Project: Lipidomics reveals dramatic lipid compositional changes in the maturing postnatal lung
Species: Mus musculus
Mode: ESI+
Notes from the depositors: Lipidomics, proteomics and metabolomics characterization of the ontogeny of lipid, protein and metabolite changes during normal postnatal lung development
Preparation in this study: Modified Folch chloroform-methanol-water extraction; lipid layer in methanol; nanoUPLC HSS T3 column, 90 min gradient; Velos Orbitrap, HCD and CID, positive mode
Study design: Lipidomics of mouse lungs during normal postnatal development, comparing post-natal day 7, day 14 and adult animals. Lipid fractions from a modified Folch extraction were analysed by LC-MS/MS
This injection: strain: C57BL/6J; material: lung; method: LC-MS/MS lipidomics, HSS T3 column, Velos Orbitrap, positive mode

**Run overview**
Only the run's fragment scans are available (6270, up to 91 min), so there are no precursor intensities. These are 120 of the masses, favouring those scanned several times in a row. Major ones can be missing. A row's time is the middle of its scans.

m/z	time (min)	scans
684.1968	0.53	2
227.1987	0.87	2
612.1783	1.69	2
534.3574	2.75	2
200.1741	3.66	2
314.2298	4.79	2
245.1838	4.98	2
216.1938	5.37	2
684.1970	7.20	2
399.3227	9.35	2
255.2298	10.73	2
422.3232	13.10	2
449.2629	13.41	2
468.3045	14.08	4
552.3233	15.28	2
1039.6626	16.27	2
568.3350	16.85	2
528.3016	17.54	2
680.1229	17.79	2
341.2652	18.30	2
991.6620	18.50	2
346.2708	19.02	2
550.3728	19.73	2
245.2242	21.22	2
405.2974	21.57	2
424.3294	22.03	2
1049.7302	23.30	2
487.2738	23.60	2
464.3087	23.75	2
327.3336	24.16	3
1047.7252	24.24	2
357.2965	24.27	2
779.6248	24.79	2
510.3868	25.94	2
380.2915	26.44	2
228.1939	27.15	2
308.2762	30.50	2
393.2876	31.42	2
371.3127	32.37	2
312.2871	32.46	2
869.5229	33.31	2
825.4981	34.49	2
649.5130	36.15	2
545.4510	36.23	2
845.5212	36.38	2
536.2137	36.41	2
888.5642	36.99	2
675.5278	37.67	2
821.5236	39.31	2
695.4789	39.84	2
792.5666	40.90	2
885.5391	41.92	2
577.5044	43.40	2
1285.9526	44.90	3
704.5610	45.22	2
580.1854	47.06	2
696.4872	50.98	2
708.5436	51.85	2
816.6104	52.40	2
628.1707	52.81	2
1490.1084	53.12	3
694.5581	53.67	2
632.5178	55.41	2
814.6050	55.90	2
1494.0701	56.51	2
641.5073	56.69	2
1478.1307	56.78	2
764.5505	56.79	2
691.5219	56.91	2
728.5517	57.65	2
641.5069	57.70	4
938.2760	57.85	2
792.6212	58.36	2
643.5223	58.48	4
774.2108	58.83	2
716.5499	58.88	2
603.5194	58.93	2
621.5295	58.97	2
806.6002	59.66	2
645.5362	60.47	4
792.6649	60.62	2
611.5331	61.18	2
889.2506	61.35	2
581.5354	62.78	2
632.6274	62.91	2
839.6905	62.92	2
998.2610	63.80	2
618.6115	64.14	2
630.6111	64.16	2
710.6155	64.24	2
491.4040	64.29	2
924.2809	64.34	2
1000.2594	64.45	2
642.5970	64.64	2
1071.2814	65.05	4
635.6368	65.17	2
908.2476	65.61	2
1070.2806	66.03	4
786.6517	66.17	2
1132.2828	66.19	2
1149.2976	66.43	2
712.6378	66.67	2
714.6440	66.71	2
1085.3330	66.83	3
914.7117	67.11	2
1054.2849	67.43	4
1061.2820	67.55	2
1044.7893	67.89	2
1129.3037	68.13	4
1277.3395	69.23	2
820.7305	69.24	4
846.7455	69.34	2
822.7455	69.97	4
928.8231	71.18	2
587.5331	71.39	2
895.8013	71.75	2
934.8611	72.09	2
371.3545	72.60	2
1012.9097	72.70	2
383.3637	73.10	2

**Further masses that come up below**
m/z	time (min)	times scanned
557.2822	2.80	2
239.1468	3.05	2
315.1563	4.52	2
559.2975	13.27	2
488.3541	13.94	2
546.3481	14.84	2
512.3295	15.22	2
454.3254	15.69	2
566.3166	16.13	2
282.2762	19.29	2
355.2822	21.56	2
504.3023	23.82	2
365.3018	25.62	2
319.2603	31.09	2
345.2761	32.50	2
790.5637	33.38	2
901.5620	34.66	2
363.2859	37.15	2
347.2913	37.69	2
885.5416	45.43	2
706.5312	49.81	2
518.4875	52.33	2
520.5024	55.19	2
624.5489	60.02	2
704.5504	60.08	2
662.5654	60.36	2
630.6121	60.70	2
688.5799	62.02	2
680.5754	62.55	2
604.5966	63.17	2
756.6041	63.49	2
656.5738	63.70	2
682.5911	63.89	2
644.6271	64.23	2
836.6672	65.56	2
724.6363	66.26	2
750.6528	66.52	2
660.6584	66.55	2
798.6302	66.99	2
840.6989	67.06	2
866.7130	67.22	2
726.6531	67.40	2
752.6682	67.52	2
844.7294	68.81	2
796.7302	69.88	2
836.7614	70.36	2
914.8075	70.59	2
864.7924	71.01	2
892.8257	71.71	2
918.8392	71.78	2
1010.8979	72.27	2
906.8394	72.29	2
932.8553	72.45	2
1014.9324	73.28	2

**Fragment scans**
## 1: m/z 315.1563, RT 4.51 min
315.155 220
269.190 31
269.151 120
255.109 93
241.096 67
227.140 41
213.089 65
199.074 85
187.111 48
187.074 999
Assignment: [M+H]+ of C19H22O4; best candidate, uncertain: CC(=O)c1ccc2c(c1)C(=O)CC1C(C)(C(=O)O)CCCC21C. (p = 0.54). Class: Prenol lipids.
Assigned peaks: 187.074 C12H11O2+ (C7H12O2 lost); 187.111 C13H15O+ (C6H8O3 lost); 199.074 C13H11O2+ (C6H12O2 lost); 213.089 C14H13O2+ (C5H10O2 lost); 269.151 C18H21O2+ (CH2O2 lost); 315.155 C19H23O4+ (precursor)
Chance of each structure for C19H22O4 [M+H]+: CC(=O)c1ccc2c(c1)C(=O)CC1C(C)(C(=O)O)CCCC21C 0.54; something else 0.46

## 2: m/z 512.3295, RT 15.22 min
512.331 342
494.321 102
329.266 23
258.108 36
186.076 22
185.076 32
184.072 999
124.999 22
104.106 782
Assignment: Tentatively the lipid LPC 16:0;O (C24H50NO8P, [M+H]+). (p = 0.97).
Assigned peaks: 104.106 C5H14NO+; 184.072 C5H15NO4P+; 494.321 C24H49NO7P+ (H2O lost); 512.331 C24H51NO8P+ (precursor)

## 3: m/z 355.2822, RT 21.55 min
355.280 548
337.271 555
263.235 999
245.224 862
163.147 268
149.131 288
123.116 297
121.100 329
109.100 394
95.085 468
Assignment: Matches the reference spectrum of MG 18:2: C21H38O4, ion [M+H]+. Class: monoacylglycerol.
Assigned peaks: 95.085 C7H11+; 109.100 C8H13+; 121.100 C9H13+; 123.116 C9H15+; 149.131 C11H17+; 163.147 C12H19+ (C9H20O4 lost); 245.224 C18H29+; 263.235 C18H31O+ (C3H8O3 lost); 337.271 C21H37O3+ (H2O lost); 355.280 C21H39O4+ (precursor)

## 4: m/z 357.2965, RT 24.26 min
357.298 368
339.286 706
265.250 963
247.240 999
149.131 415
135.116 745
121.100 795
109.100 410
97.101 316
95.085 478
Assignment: [M+H]+ of MG 18:1, C21H40O4; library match, given at the level the spectrum supports. The chain is known only by its carbons and double bonds. Compound class: monoacylglycerol.
Assigned peaks: 95.085 C7H11+; 97.101 C7H13+; 109.100 C8H13+; 121.100 C9H13+; 135.116 C10H15+; 149.131 C11H17+; 247.240 C18H31+; 265.250 C18H33O+ (C3H8O3 lost); 339.286 C21H39O3+ (H2O lost); 357.298 C21H41O4+ (precursor)

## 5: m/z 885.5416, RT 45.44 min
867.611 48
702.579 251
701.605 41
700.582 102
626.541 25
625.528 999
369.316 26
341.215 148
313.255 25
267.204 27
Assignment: Tentatively the lipid PI 38:5 (C47H81O13P, [M+H]+). A better scan would help confirm this. (p = 0.52).
Assigned peaks: 341.215 C15H33O8+

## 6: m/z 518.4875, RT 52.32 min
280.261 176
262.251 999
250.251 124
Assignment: Tentatively the lipid Cer 34:2;O2 (C34H65NO3, [M+H-H2O]+). (p = 0.58).
Assigned peaks: 250.251 C17H32N+; 262.251 C18H32N+; 280.261 C18H34NO+

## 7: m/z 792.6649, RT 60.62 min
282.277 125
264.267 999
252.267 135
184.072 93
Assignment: Probably HexCer 42:2;O2, C48H91NO8, as [M+H-H2O]+. (p = 0.81).
Assigned peaks: 252.267 C17H34N+; 264.267 C18H34N+; 282.277 C18H36NO+

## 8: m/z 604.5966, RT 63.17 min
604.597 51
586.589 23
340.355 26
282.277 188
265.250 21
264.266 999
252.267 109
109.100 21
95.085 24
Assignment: [M+H-H2O]+ of Cer 18:1;O2/22:0, C40H79NO3 (rule-based lipid annotation).
Assigned peaks: 252.267 C17H34N+; 264.266 C18H34N+; 282.277 C18H36NO+; 604.597 C40H78NO2+ (precursor)

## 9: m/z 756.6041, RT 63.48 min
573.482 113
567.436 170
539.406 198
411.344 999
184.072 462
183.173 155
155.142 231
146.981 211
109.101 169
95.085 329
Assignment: Lipid: TG 44:6 (C47H78O6, [M+NH4]+).
Assigned peaks: 95.085 C7H11+; 109.101 C8H13+; 155.142 C10H19O+; 183.173 C12H23O+; 411.344 C25H47O4+; 539.406 C35H55O4+; 567.436 C37H59O4+ (C10H23NO2 lost); 573.482 C37H65O4+ (C10H17NO2 lost)

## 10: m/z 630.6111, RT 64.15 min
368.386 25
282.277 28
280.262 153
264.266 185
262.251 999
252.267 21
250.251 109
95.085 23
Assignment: Tentatively the lipid Cer 42:2;O2 (C42H81NO3, [M+H-H2O]+). (p = 0.65).
Assigned peaks: 250.251 C17H32N+; 262.251 C18H32N+; 264.266 C18H34N+; 280.262 C18H34NO+

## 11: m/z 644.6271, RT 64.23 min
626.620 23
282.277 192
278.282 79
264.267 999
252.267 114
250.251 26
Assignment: ceramide; Cer 18:1;O2/25:1; C43H83NO3; [M+H-H2O]+.
Assigned peaks: 252.267 C17H34N+; 264.267 C18H34N+; 278.282 C19H36N+; 282.277 C18H36NO+

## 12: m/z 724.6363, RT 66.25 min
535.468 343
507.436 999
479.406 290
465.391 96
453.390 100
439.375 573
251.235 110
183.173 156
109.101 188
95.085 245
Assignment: Lipid: TG 41:1 (C44H82O6, [M+NH4]+). Sum composition; the individual chains are not resolved.
Assigned peaks: 95.085 C7H11+; 109.101 C8H13+; 183.173 C12H23O+; 251.235 C17H31O+; 439.375 C27H51O4+; 453.390 C28H53O4+; 465.391 C29H53O4+; 479.406 C30H55O4+; 507.436 C32H59O4+; 535.468 C34H63O4+ (C10H23NO2 lost)

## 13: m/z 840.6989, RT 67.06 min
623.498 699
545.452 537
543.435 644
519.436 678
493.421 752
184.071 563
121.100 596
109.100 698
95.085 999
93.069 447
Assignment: [M+NH4]+ of TG 50:6, C53H90O6 (rule-based lipid annotation). Only the total of carbons and double bonds is known.
Assigned peaks: 93.069 C7H9+; 95.085 C7H11+; 109.100 C8H13+; 121.100 C9H13+; 493.421 C31H57O4+; 519.436 C33H59O4+; 543.435 C35H59O4+; 545.452 C35H61O4+; 623.498 C41H67O4+

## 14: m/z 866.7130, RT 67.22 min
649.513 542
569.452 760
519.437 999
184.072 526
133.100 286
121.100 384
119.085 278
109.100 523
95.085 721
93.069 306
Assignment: Lipid: TG 52:7 (C55H92O6, [M+NH4]+).
Assigned peaks: 93.069 C7H9+; 95.085 C7H11+; 109.100 C8H13+; 119.085 C9H11+; 121.100 C9H13+; 133.100 C10H13+; 519.437 C33H59O4+; 569.452 C37H61O4+; 649.513 C43H69O4+

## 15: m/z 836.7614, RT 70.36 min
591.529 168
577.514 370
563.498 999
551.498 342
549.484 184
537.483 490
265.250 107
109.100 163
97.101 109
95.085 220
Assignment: triacylglycerol; TG 49:1; C52H98O6; [M+NH4]+.
Assigned peaks: 95.085 C7H11+; 97.101 C7H13+; 109.100 C8H13+; 265.250 C18H33O+; 537.483 C34H65O4+; 549.484 C35H65O4+; 551.498 C35H67O4+; 563.498 C36H67O4+; 577.514 C37H69O4+; 591.529 C38H71O4+

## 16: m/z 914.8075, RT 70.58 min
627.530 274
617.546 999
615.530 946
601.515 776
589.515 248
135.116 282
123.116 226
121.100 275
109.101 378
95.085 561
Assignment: Level 3: TG 55:4 | C58H104O6 | [M+NH4]+.
Assigned peaks: 95.085 C7H11+; 109.101 C8H13+; 121.100 C9H13+; 123.116 C9H15+; 135.116 C10H15+; 589.515 C38H69O4+; 601.515 C39H69O4+; 615.530 C40H71O4+; 617.546 C40H73O4+; 627.530 C41H71O4+

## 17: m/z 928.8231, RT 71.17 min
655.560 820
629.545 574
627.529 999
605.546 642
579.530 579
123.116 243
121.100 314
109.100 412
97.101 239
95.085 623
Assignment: Lipid: TG 56:4 (C59H106O6, [M+NH4]+). Sum composition; the individual chains are not resolved.
Assigned peaks: 95.085 C7H11+; 97.101 C7H13+; 109.100 C8H13+; 121.100 C9H13+; 123.116 C9H15+; 579.530 C37H71O4+; 605.546 C39H73O4+; 627.529 C41H71O4+; 629.545 C41H73O4+; 655.560 C43H75O4+

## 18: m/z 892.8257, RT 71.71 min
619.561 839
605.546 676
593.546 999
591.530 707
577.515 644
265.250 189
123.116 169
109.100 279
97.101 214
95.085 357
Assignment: [M+NH4]+ of TG 53:1, C56H106O6 (rule-based lipid annotation).
Assigned peaks: 95.085 C7H11+; 97.101 C7H13+; 109.100 C8H13+; 123.116 C9H15+; 265.250 C18H33O+; 577.515 C37H69O4+; 591.530 C38H71O4+; 593.546 C38H73O4+; 605.546 C39H73O4+; 619.561 C40H75O4+

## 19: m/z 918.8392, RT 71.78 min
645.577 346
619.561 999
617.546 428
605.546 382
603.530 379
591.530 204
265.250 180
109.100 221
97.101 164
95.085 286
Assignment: [M+NH4]+ of TG 55:2, C58H108O6 (rule-based lipid annotation).
Assigned peaks: 95.085 C7H11+; 97.101 C7H13+; 109.100 C8H13+; 265.250 C18H33O+; 591.530 C38H71O4+; 603.530 C39H71O4+; 605.546 C39H73O4+; 617.546 C40H73O4+; 619.561 C40H75O4+; 645.577 C42H77O4+

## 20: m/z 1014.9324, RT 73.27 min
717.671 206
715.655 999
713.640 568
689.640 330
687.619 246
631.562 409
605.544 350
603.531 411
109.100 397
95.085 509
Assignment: Level 3: TG 62:3 | C65H120O6 | [M+NH4]+.
Assigned peaks: 95.085 C7H11+; 109.100 C8H13+; 603.531 C39H71O4+; 605.544 C39H73O4+; 631.562 C41H75O4+; 689.640 C45H85O4+; 713.640 C47H85O4+; 715.655 C47H87O4+; 717.671 C47H89O4+

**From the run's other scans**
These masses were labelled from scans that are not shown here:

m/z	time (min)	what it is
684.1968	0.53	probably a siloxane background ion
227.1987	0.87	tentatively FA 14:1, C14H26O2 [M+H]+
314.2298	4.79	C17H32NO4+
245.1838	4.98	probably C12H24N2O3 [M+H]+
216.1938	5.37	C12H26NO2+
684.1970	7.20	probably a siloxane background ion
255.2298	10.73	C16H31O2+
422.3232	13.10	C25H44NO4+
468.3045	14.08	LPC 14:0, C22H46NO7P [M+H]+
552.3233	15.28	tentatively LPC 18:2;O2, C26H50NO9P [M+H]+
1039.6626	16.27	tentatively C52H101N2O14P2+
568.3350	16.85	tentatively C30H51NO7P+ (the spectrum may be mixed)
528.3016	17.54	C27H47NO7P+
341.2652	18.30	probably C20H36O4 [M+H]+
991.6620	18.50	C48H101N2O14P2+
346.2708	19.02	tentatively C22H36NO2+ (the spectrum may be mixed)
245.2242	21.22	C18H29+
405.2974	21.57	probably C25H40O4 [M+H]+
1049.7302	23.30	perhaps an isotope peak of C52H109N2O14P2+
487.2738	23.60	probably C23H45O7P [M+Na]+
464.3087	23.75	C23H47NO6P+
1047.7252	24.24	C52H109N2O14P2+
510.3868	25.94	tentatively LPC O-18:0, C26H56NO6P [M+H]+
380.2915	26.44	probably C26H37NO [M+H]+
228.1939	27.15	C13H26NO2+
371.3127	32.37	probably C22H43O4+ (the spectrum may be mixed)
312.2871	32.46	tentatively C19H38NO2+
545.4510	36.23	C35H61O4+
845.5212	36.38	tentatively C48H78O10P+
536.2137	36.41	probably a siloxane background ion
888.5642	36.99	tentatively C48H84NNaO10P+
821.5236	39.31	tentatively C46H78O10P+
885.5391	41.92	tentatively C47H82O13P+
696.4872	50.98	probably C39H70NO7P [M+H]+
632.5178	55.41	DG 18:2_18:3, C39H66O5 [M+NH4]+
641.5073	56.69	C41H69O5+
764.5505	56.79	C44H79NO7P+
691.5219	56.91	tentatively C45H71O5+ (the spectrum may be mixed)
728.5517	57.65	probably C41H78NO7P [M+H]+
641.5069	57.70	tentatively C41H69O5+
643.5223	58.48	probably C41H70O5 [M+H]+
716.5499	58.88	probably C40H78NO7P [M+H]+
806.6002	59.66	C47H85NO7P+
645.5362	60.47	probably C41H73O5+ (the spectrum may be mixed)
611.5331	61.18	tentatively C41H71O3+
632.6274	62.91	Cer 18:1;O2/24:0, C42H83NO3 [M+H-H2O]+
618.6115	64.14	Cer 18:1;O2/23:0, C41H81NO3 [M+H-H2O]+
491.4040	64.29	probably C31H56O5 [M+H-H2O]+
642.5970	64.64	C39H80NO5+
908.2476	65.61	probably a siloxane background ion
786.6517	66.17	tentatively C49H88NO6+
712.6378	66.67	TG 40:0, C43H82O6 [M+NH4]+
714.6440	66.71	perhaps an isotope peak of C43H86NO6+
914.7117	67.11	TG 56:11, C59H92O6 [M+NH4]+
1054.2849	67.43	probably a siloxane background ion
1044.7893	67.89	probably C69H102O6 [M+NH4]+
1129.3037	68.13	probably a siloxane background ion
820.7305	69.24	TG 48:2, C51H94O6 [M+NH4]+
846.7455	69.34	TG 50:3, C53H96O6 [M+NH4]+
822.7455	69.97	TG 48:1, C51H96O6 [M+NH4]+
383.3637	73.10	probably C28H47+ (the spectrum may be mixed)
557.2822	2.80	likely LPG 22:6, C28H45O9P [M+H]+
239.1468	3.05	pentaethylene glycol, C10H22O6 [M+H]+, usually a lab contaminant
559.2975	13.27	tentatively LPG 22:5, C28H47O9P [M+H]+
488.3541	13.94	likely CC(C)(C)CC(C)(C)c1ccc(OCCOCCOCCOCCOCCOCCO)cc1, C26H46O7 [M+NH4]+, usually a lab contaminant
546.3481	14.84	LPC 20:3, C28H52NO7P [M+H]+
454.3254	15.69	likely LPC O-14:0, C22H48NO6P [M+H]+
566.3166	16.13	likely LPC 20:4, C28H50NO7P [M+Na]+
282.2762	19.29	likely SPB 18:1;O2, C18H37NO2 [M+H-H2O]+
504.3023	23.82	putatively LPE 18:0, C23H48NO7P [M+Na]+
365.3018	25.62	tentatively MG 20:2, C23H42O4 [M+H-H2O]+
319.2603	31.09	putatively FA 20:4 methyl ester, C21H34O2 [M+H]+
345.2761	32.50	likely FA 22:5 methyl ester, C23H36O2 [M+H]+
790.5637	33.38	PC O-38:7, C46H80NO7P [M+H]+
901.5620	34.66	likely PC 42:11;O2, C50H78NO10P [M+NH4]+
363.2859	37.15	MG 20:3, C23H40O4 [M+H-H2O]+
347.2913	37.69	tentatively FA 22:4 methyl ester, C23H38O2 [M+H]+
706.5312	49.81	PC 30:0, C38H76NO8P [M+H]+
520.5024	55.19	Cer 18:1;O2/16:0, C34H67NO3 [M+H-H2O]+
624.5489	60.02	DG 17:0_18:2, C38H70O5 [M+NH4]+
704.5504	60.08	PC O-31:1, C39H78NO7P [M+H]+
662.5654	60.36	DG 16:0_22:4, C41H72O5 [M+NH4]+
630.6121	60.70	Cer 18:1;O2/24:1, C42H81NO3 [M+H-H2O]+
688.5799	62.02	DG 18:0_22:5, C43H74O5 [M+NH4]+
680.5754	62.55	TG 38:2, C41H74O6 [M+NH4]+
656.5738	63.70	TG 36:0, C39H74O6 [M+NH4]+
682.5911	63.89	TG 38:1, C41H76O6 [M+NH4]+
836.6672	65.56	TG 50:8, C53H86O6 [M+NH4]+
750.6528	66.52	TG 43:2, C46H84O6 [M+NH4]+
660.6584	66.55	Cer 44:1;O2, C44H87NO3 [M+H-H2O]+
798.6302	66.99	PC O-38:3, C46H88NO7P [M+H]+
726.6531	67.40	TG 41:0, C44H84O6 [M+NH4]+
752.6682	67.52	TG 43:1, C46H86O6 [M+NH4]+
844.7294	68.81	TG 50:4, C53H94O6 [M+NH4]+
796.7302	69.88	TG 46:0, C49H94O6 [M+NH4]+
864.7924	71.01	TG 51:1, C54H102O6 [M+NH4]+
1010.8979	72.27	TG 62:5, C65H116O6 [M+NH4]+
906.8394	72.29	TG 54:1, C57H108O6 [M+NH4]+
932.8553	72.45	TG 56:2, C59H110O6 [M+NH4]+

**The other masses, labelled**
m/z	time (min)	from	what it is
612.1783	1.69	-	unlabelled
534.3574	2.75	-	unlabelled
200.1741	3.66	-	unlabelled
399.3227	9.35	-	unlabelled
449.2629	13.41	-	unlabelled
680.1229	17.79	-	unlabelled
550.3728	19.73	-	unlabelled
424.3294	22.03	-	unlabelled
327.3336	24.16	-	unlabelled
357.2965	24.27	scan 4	putatively MG 18:1, C21H40O4 [M+H]+
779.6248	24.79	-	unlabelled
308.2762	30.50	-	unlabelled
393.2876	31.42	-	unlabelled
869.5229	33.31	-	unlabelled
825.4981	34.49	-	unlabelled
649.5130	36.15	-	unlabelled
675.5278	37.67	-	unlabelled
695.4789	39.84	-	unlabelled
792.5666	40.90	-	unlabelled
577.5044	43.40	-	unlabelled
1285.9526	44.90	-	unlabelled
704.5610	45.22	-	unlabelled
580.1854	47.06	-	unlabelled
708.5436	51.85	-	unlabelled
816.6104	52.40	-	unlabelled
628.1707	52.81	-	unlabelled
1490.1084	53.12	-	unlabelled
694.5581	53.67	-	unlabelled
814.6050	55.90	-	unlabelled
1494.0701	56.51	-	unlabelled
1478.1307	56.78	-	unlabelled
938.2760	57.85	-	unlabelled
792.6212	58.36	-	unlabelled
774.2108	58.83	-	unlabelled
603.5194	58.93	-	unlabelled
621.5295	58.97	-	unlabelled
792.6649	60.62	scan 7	likely HexCer 42:2;O2, C48H91NO8 [M+H-H2O]+
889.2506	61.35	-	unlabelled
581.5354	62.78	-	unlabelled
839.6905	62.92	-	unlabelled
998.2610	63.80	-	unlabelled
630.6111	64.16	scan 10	tentatively Cer 42:2;O2, C42H81NO3 [M+H-H2O]+
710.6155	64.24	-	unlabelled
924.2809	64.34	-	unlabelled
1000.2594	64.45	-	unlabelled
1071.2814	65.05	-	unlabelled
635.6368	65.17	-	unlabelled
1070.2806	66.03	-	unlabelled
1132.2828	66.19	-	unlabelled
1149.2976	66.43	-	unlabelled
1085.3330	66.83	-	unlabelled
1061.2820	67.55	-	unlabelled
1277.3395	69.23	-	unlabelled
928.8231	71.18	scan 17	TG 56:4, C59H106O6 [M+NH4]+
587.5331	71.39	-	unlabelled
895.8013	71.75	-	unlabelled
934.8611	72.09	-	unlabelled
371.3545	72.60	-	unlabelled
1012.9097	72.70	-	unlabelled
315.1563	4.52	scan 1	tentatively CC(=O)c1ccc2c(c1)C(=O)CC1C(C)(C(=O)O)CCCC21C, C19H22O4 [M+H]+
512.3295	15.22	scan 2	tentatively LPC 16:0;O, C24H50NO8P [M+H]+
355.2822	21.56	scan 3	putatively MG 18:2, C21H38O4 [M+H]+
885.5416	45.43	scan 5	tentatively PI 38:5, C47H81O13P [M+H]+
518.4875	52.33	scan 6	tentatively Cer 34:2;O2, C34H65NO3 [M+H-H2O]+
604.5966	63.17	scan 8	Cer 18:1;O2/22:0, C40H79NO3 [M+H-H2O]+
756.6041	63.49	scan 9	TG 44:6, C47H78O6 [M+NH4]+
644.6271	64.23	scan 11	Cer 18:1;O2/25:1, C43H83NO3 [M+H-H2O]+
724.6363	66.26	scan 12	TG 41:1, C44H82O6 [M+NH4]+
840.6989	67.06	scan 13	TG 50:6, C53H90O6 [M+NH4]+
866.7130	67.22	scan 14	TG 52:7, C55H92O6 [M+NH4]+
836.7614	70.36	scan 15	TG 49:1, C52H98O6 [M+NH4]+
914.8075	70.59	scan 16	TG 55:4, C58H104O6 [M+NH4]+
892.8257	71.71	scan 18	TG 53:1, C56H106O6 [M+NH4]+
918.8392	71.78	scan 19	TG 55:2, C58H108O6 [M+NH4]+
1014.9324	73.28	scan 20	TG 62:3, C65H120O6 [M+NH4]+

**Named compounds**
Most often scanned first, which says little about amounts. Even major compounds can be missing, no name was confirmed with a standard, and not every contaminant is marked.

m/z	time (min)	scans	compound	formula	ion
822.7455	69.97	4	TG 48:1	C51H96O6	[M+NH4]+
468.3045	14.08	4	LPC 14:0	C22H46NO7P	[M+H]+
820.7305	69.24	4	TG 48:2	C51H94O6	[M+NH4]+
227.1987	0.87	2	tentatively FA 14:1	C14H26O2	[M+H]+
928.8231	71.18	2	TG 56:4	C59H106O6	[M+NH4]+
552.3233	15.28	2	tentatively LPC 18:2;O2	C26H50NO9P	[M+H]+
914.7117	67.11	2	TG 56:11	C59H92O6	[M+NH4]+
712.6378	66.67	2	TG 40:0	C43H82O6	[M+NH4]+
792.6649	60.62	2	likely HexCer 42:2;O2	C48H91NO8	[M+H-H2O]+
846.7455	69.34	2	TG 50:3	C53H96O6	[M+NH4]+
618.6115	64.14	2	Cer 18:1;O2/23:0	C41H81NO3	[M+H-H2O]+
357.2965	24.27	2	putatively MG 18:1	C21H40O4	[M+H]+
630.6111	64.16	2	tentatively Cer 42:2;O2	C42H81NO3	[M+H-H2O]+
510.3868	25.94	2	tentatively LPC O-18:0	C26H56NO6P	[M+H]+
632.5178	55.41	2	DG 18:2_18:3	C39H66O5	[M+NH4]+
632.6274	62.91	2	Cer 18:1;O2/24:0	C42H83NO3	[M+H-H2O]+
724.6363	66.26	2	TG 41:1	C44H82O6	[M+NH4]+
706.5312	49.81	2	PC 30:0	C38H76NO8P	[M+H]+
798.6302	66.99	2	PC O-38:3	C46H88NO7P	[M+H]+
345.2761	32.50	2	likely FA 22:5 methyl ester	C23H36O2	[M+H]+
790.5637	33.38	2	PC O-38:7	C46H80NO7P	[M+H]+
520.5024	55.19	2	Cer 18:1;O2/16:0	C34H67NO3	[M+H-H2O]+
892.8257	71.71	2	TG 53:1	C56H106O6	[M+NH4]+
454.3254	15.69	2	likely LPC O-14:0	C22H48NO6P	[M+H]+
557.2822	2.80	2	likely LPG 22:6	C28H45O9P	[M+H]+
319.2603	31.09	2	putatively FA 20:4 methyl ester	C21H34O2	[M+H]+
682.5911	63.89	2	TG 38:1	C41H76O6	[M+NH4]+
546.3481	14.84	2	LPC 20:3	C28H52NO7P	[M+H]+
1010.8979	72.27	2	TG 62:5	C65H116O6	[M+NH4]+
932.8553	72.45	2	TG 56:2	C59H110O6	[M+NH4]+
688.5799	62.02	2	DG 18:0_22:5	C43H74O5	[M+NH4]+
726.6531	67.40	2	TG 41:0	C44H84O6	[M+NH4]+
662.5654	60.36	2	DG 16:0_22:4	C41H72O5	[M+NH4]+
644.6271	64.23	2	Cer 18:1;O2/25:1	C43H83NO3	[M+H-H2O]+
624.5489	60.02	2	DG 17:0_18:2	C38H70O5	[M+NH4]+
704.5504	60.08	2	PC O-31:1	C39H78NO7P	[M+H]+
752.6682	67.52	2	TG 43:1	C46H86O6	[M+NH4]+
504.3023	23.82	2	putatively LPE 18:0	C23H48NO7P	[M+Na]+
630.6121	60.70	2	Cer 18:1;O2/24:1	C42H81NO3	[M+H-H2O]+
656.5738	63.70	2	TG 36:0	C39H74O6	[M+NH4]+
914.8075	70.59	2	TG 55:4	C58H104O6	[M+NH4]+
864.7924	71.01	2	TG 51:1	C54H102O6	[M+NH4]+
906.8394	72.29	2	TG 54:1	C57H108O6	[M+NH4]+
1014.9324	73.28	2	TG 62:3	C65H120O6	[M+NH4]+
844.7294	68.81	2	TG 50:4	C53H94O6	[M+NH4]+
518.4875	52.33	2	tentatively Cer 34:2;O2	C34H65NO3	[M+H-H2O]+
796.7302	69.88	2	TG 46:0	C49H94O6	[M+NH4]+
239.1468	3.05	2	pentaethylene glycol, usually a lab contaminant	C10H22O6	[M+H]+
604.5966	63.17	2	Cer 18:1;O2/22:0	C40H79NO3	[M+H-H2O]+
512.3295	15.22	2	tentatively LPC 16:0;O	C24H50NO8P	[M+H]+
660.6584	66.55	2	Cer 44:1;O2	C44H87NO3	[M+H-H2O]+
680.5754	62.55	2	TG 38:2	C41H74O6	[M+NH4]+
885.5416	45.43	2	tentatively PI 38:5	C47H81O13P	[M+H]+
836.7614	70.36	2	TG 49:1	C52H98O6	[M+NH4]+
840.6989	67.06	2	TG 50:6	C53H90O6	[M+NH4]+
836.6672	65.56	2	TG 50:8	C53H86O6	[M+NH4]+
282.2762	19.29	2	likely SPB 18:1;O2	C18H37NO2	[M+H-H2O]+
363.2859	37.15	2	MG 20:3	C23H40O4	[M+H-H2O]+
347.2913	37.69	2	tentatively FA 22:4 methyl ester	C23H38O2	[M+H]+
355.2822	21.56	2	putatively MG 18:2	C21H38O4	[M+H]+
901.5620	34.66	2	likely PC 42:11;O2	C50H78NO10P	[M+NH4]+
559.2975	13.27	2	tentatively LPG 22:5	C28H47O9P	[M+H]+
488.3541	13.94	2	likely CC(C)(C)CC(C)(C)c1ccc(OCCOCCOCCOCCOCCOCCO)cc1, usually a lab contaminant	C26H46O7	[M+NH4]+
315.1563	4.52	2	tentatively CC(=O)c1ccc2c(c1)C(=O)CC1C(C)(C(=O)O)CCCC21C	C19H22O4	[M+H]+
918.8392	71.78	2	TG 55:2	C58H108O6	[M+NH4]+
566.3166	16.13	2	likely LPC 20:4	C28H50NO7P	[M+Na]+
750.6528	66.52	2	TG 43:2	C46H84O6	[M+NH4]+
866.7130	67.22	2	TG 52:7	C55H92O6	[M+NH4]+
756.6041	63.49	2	TG 44:6	C47H78O6	[M+NH4]+
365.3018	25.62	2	tentatively MG 20:2	C23H42O4	[M+H-H2O]+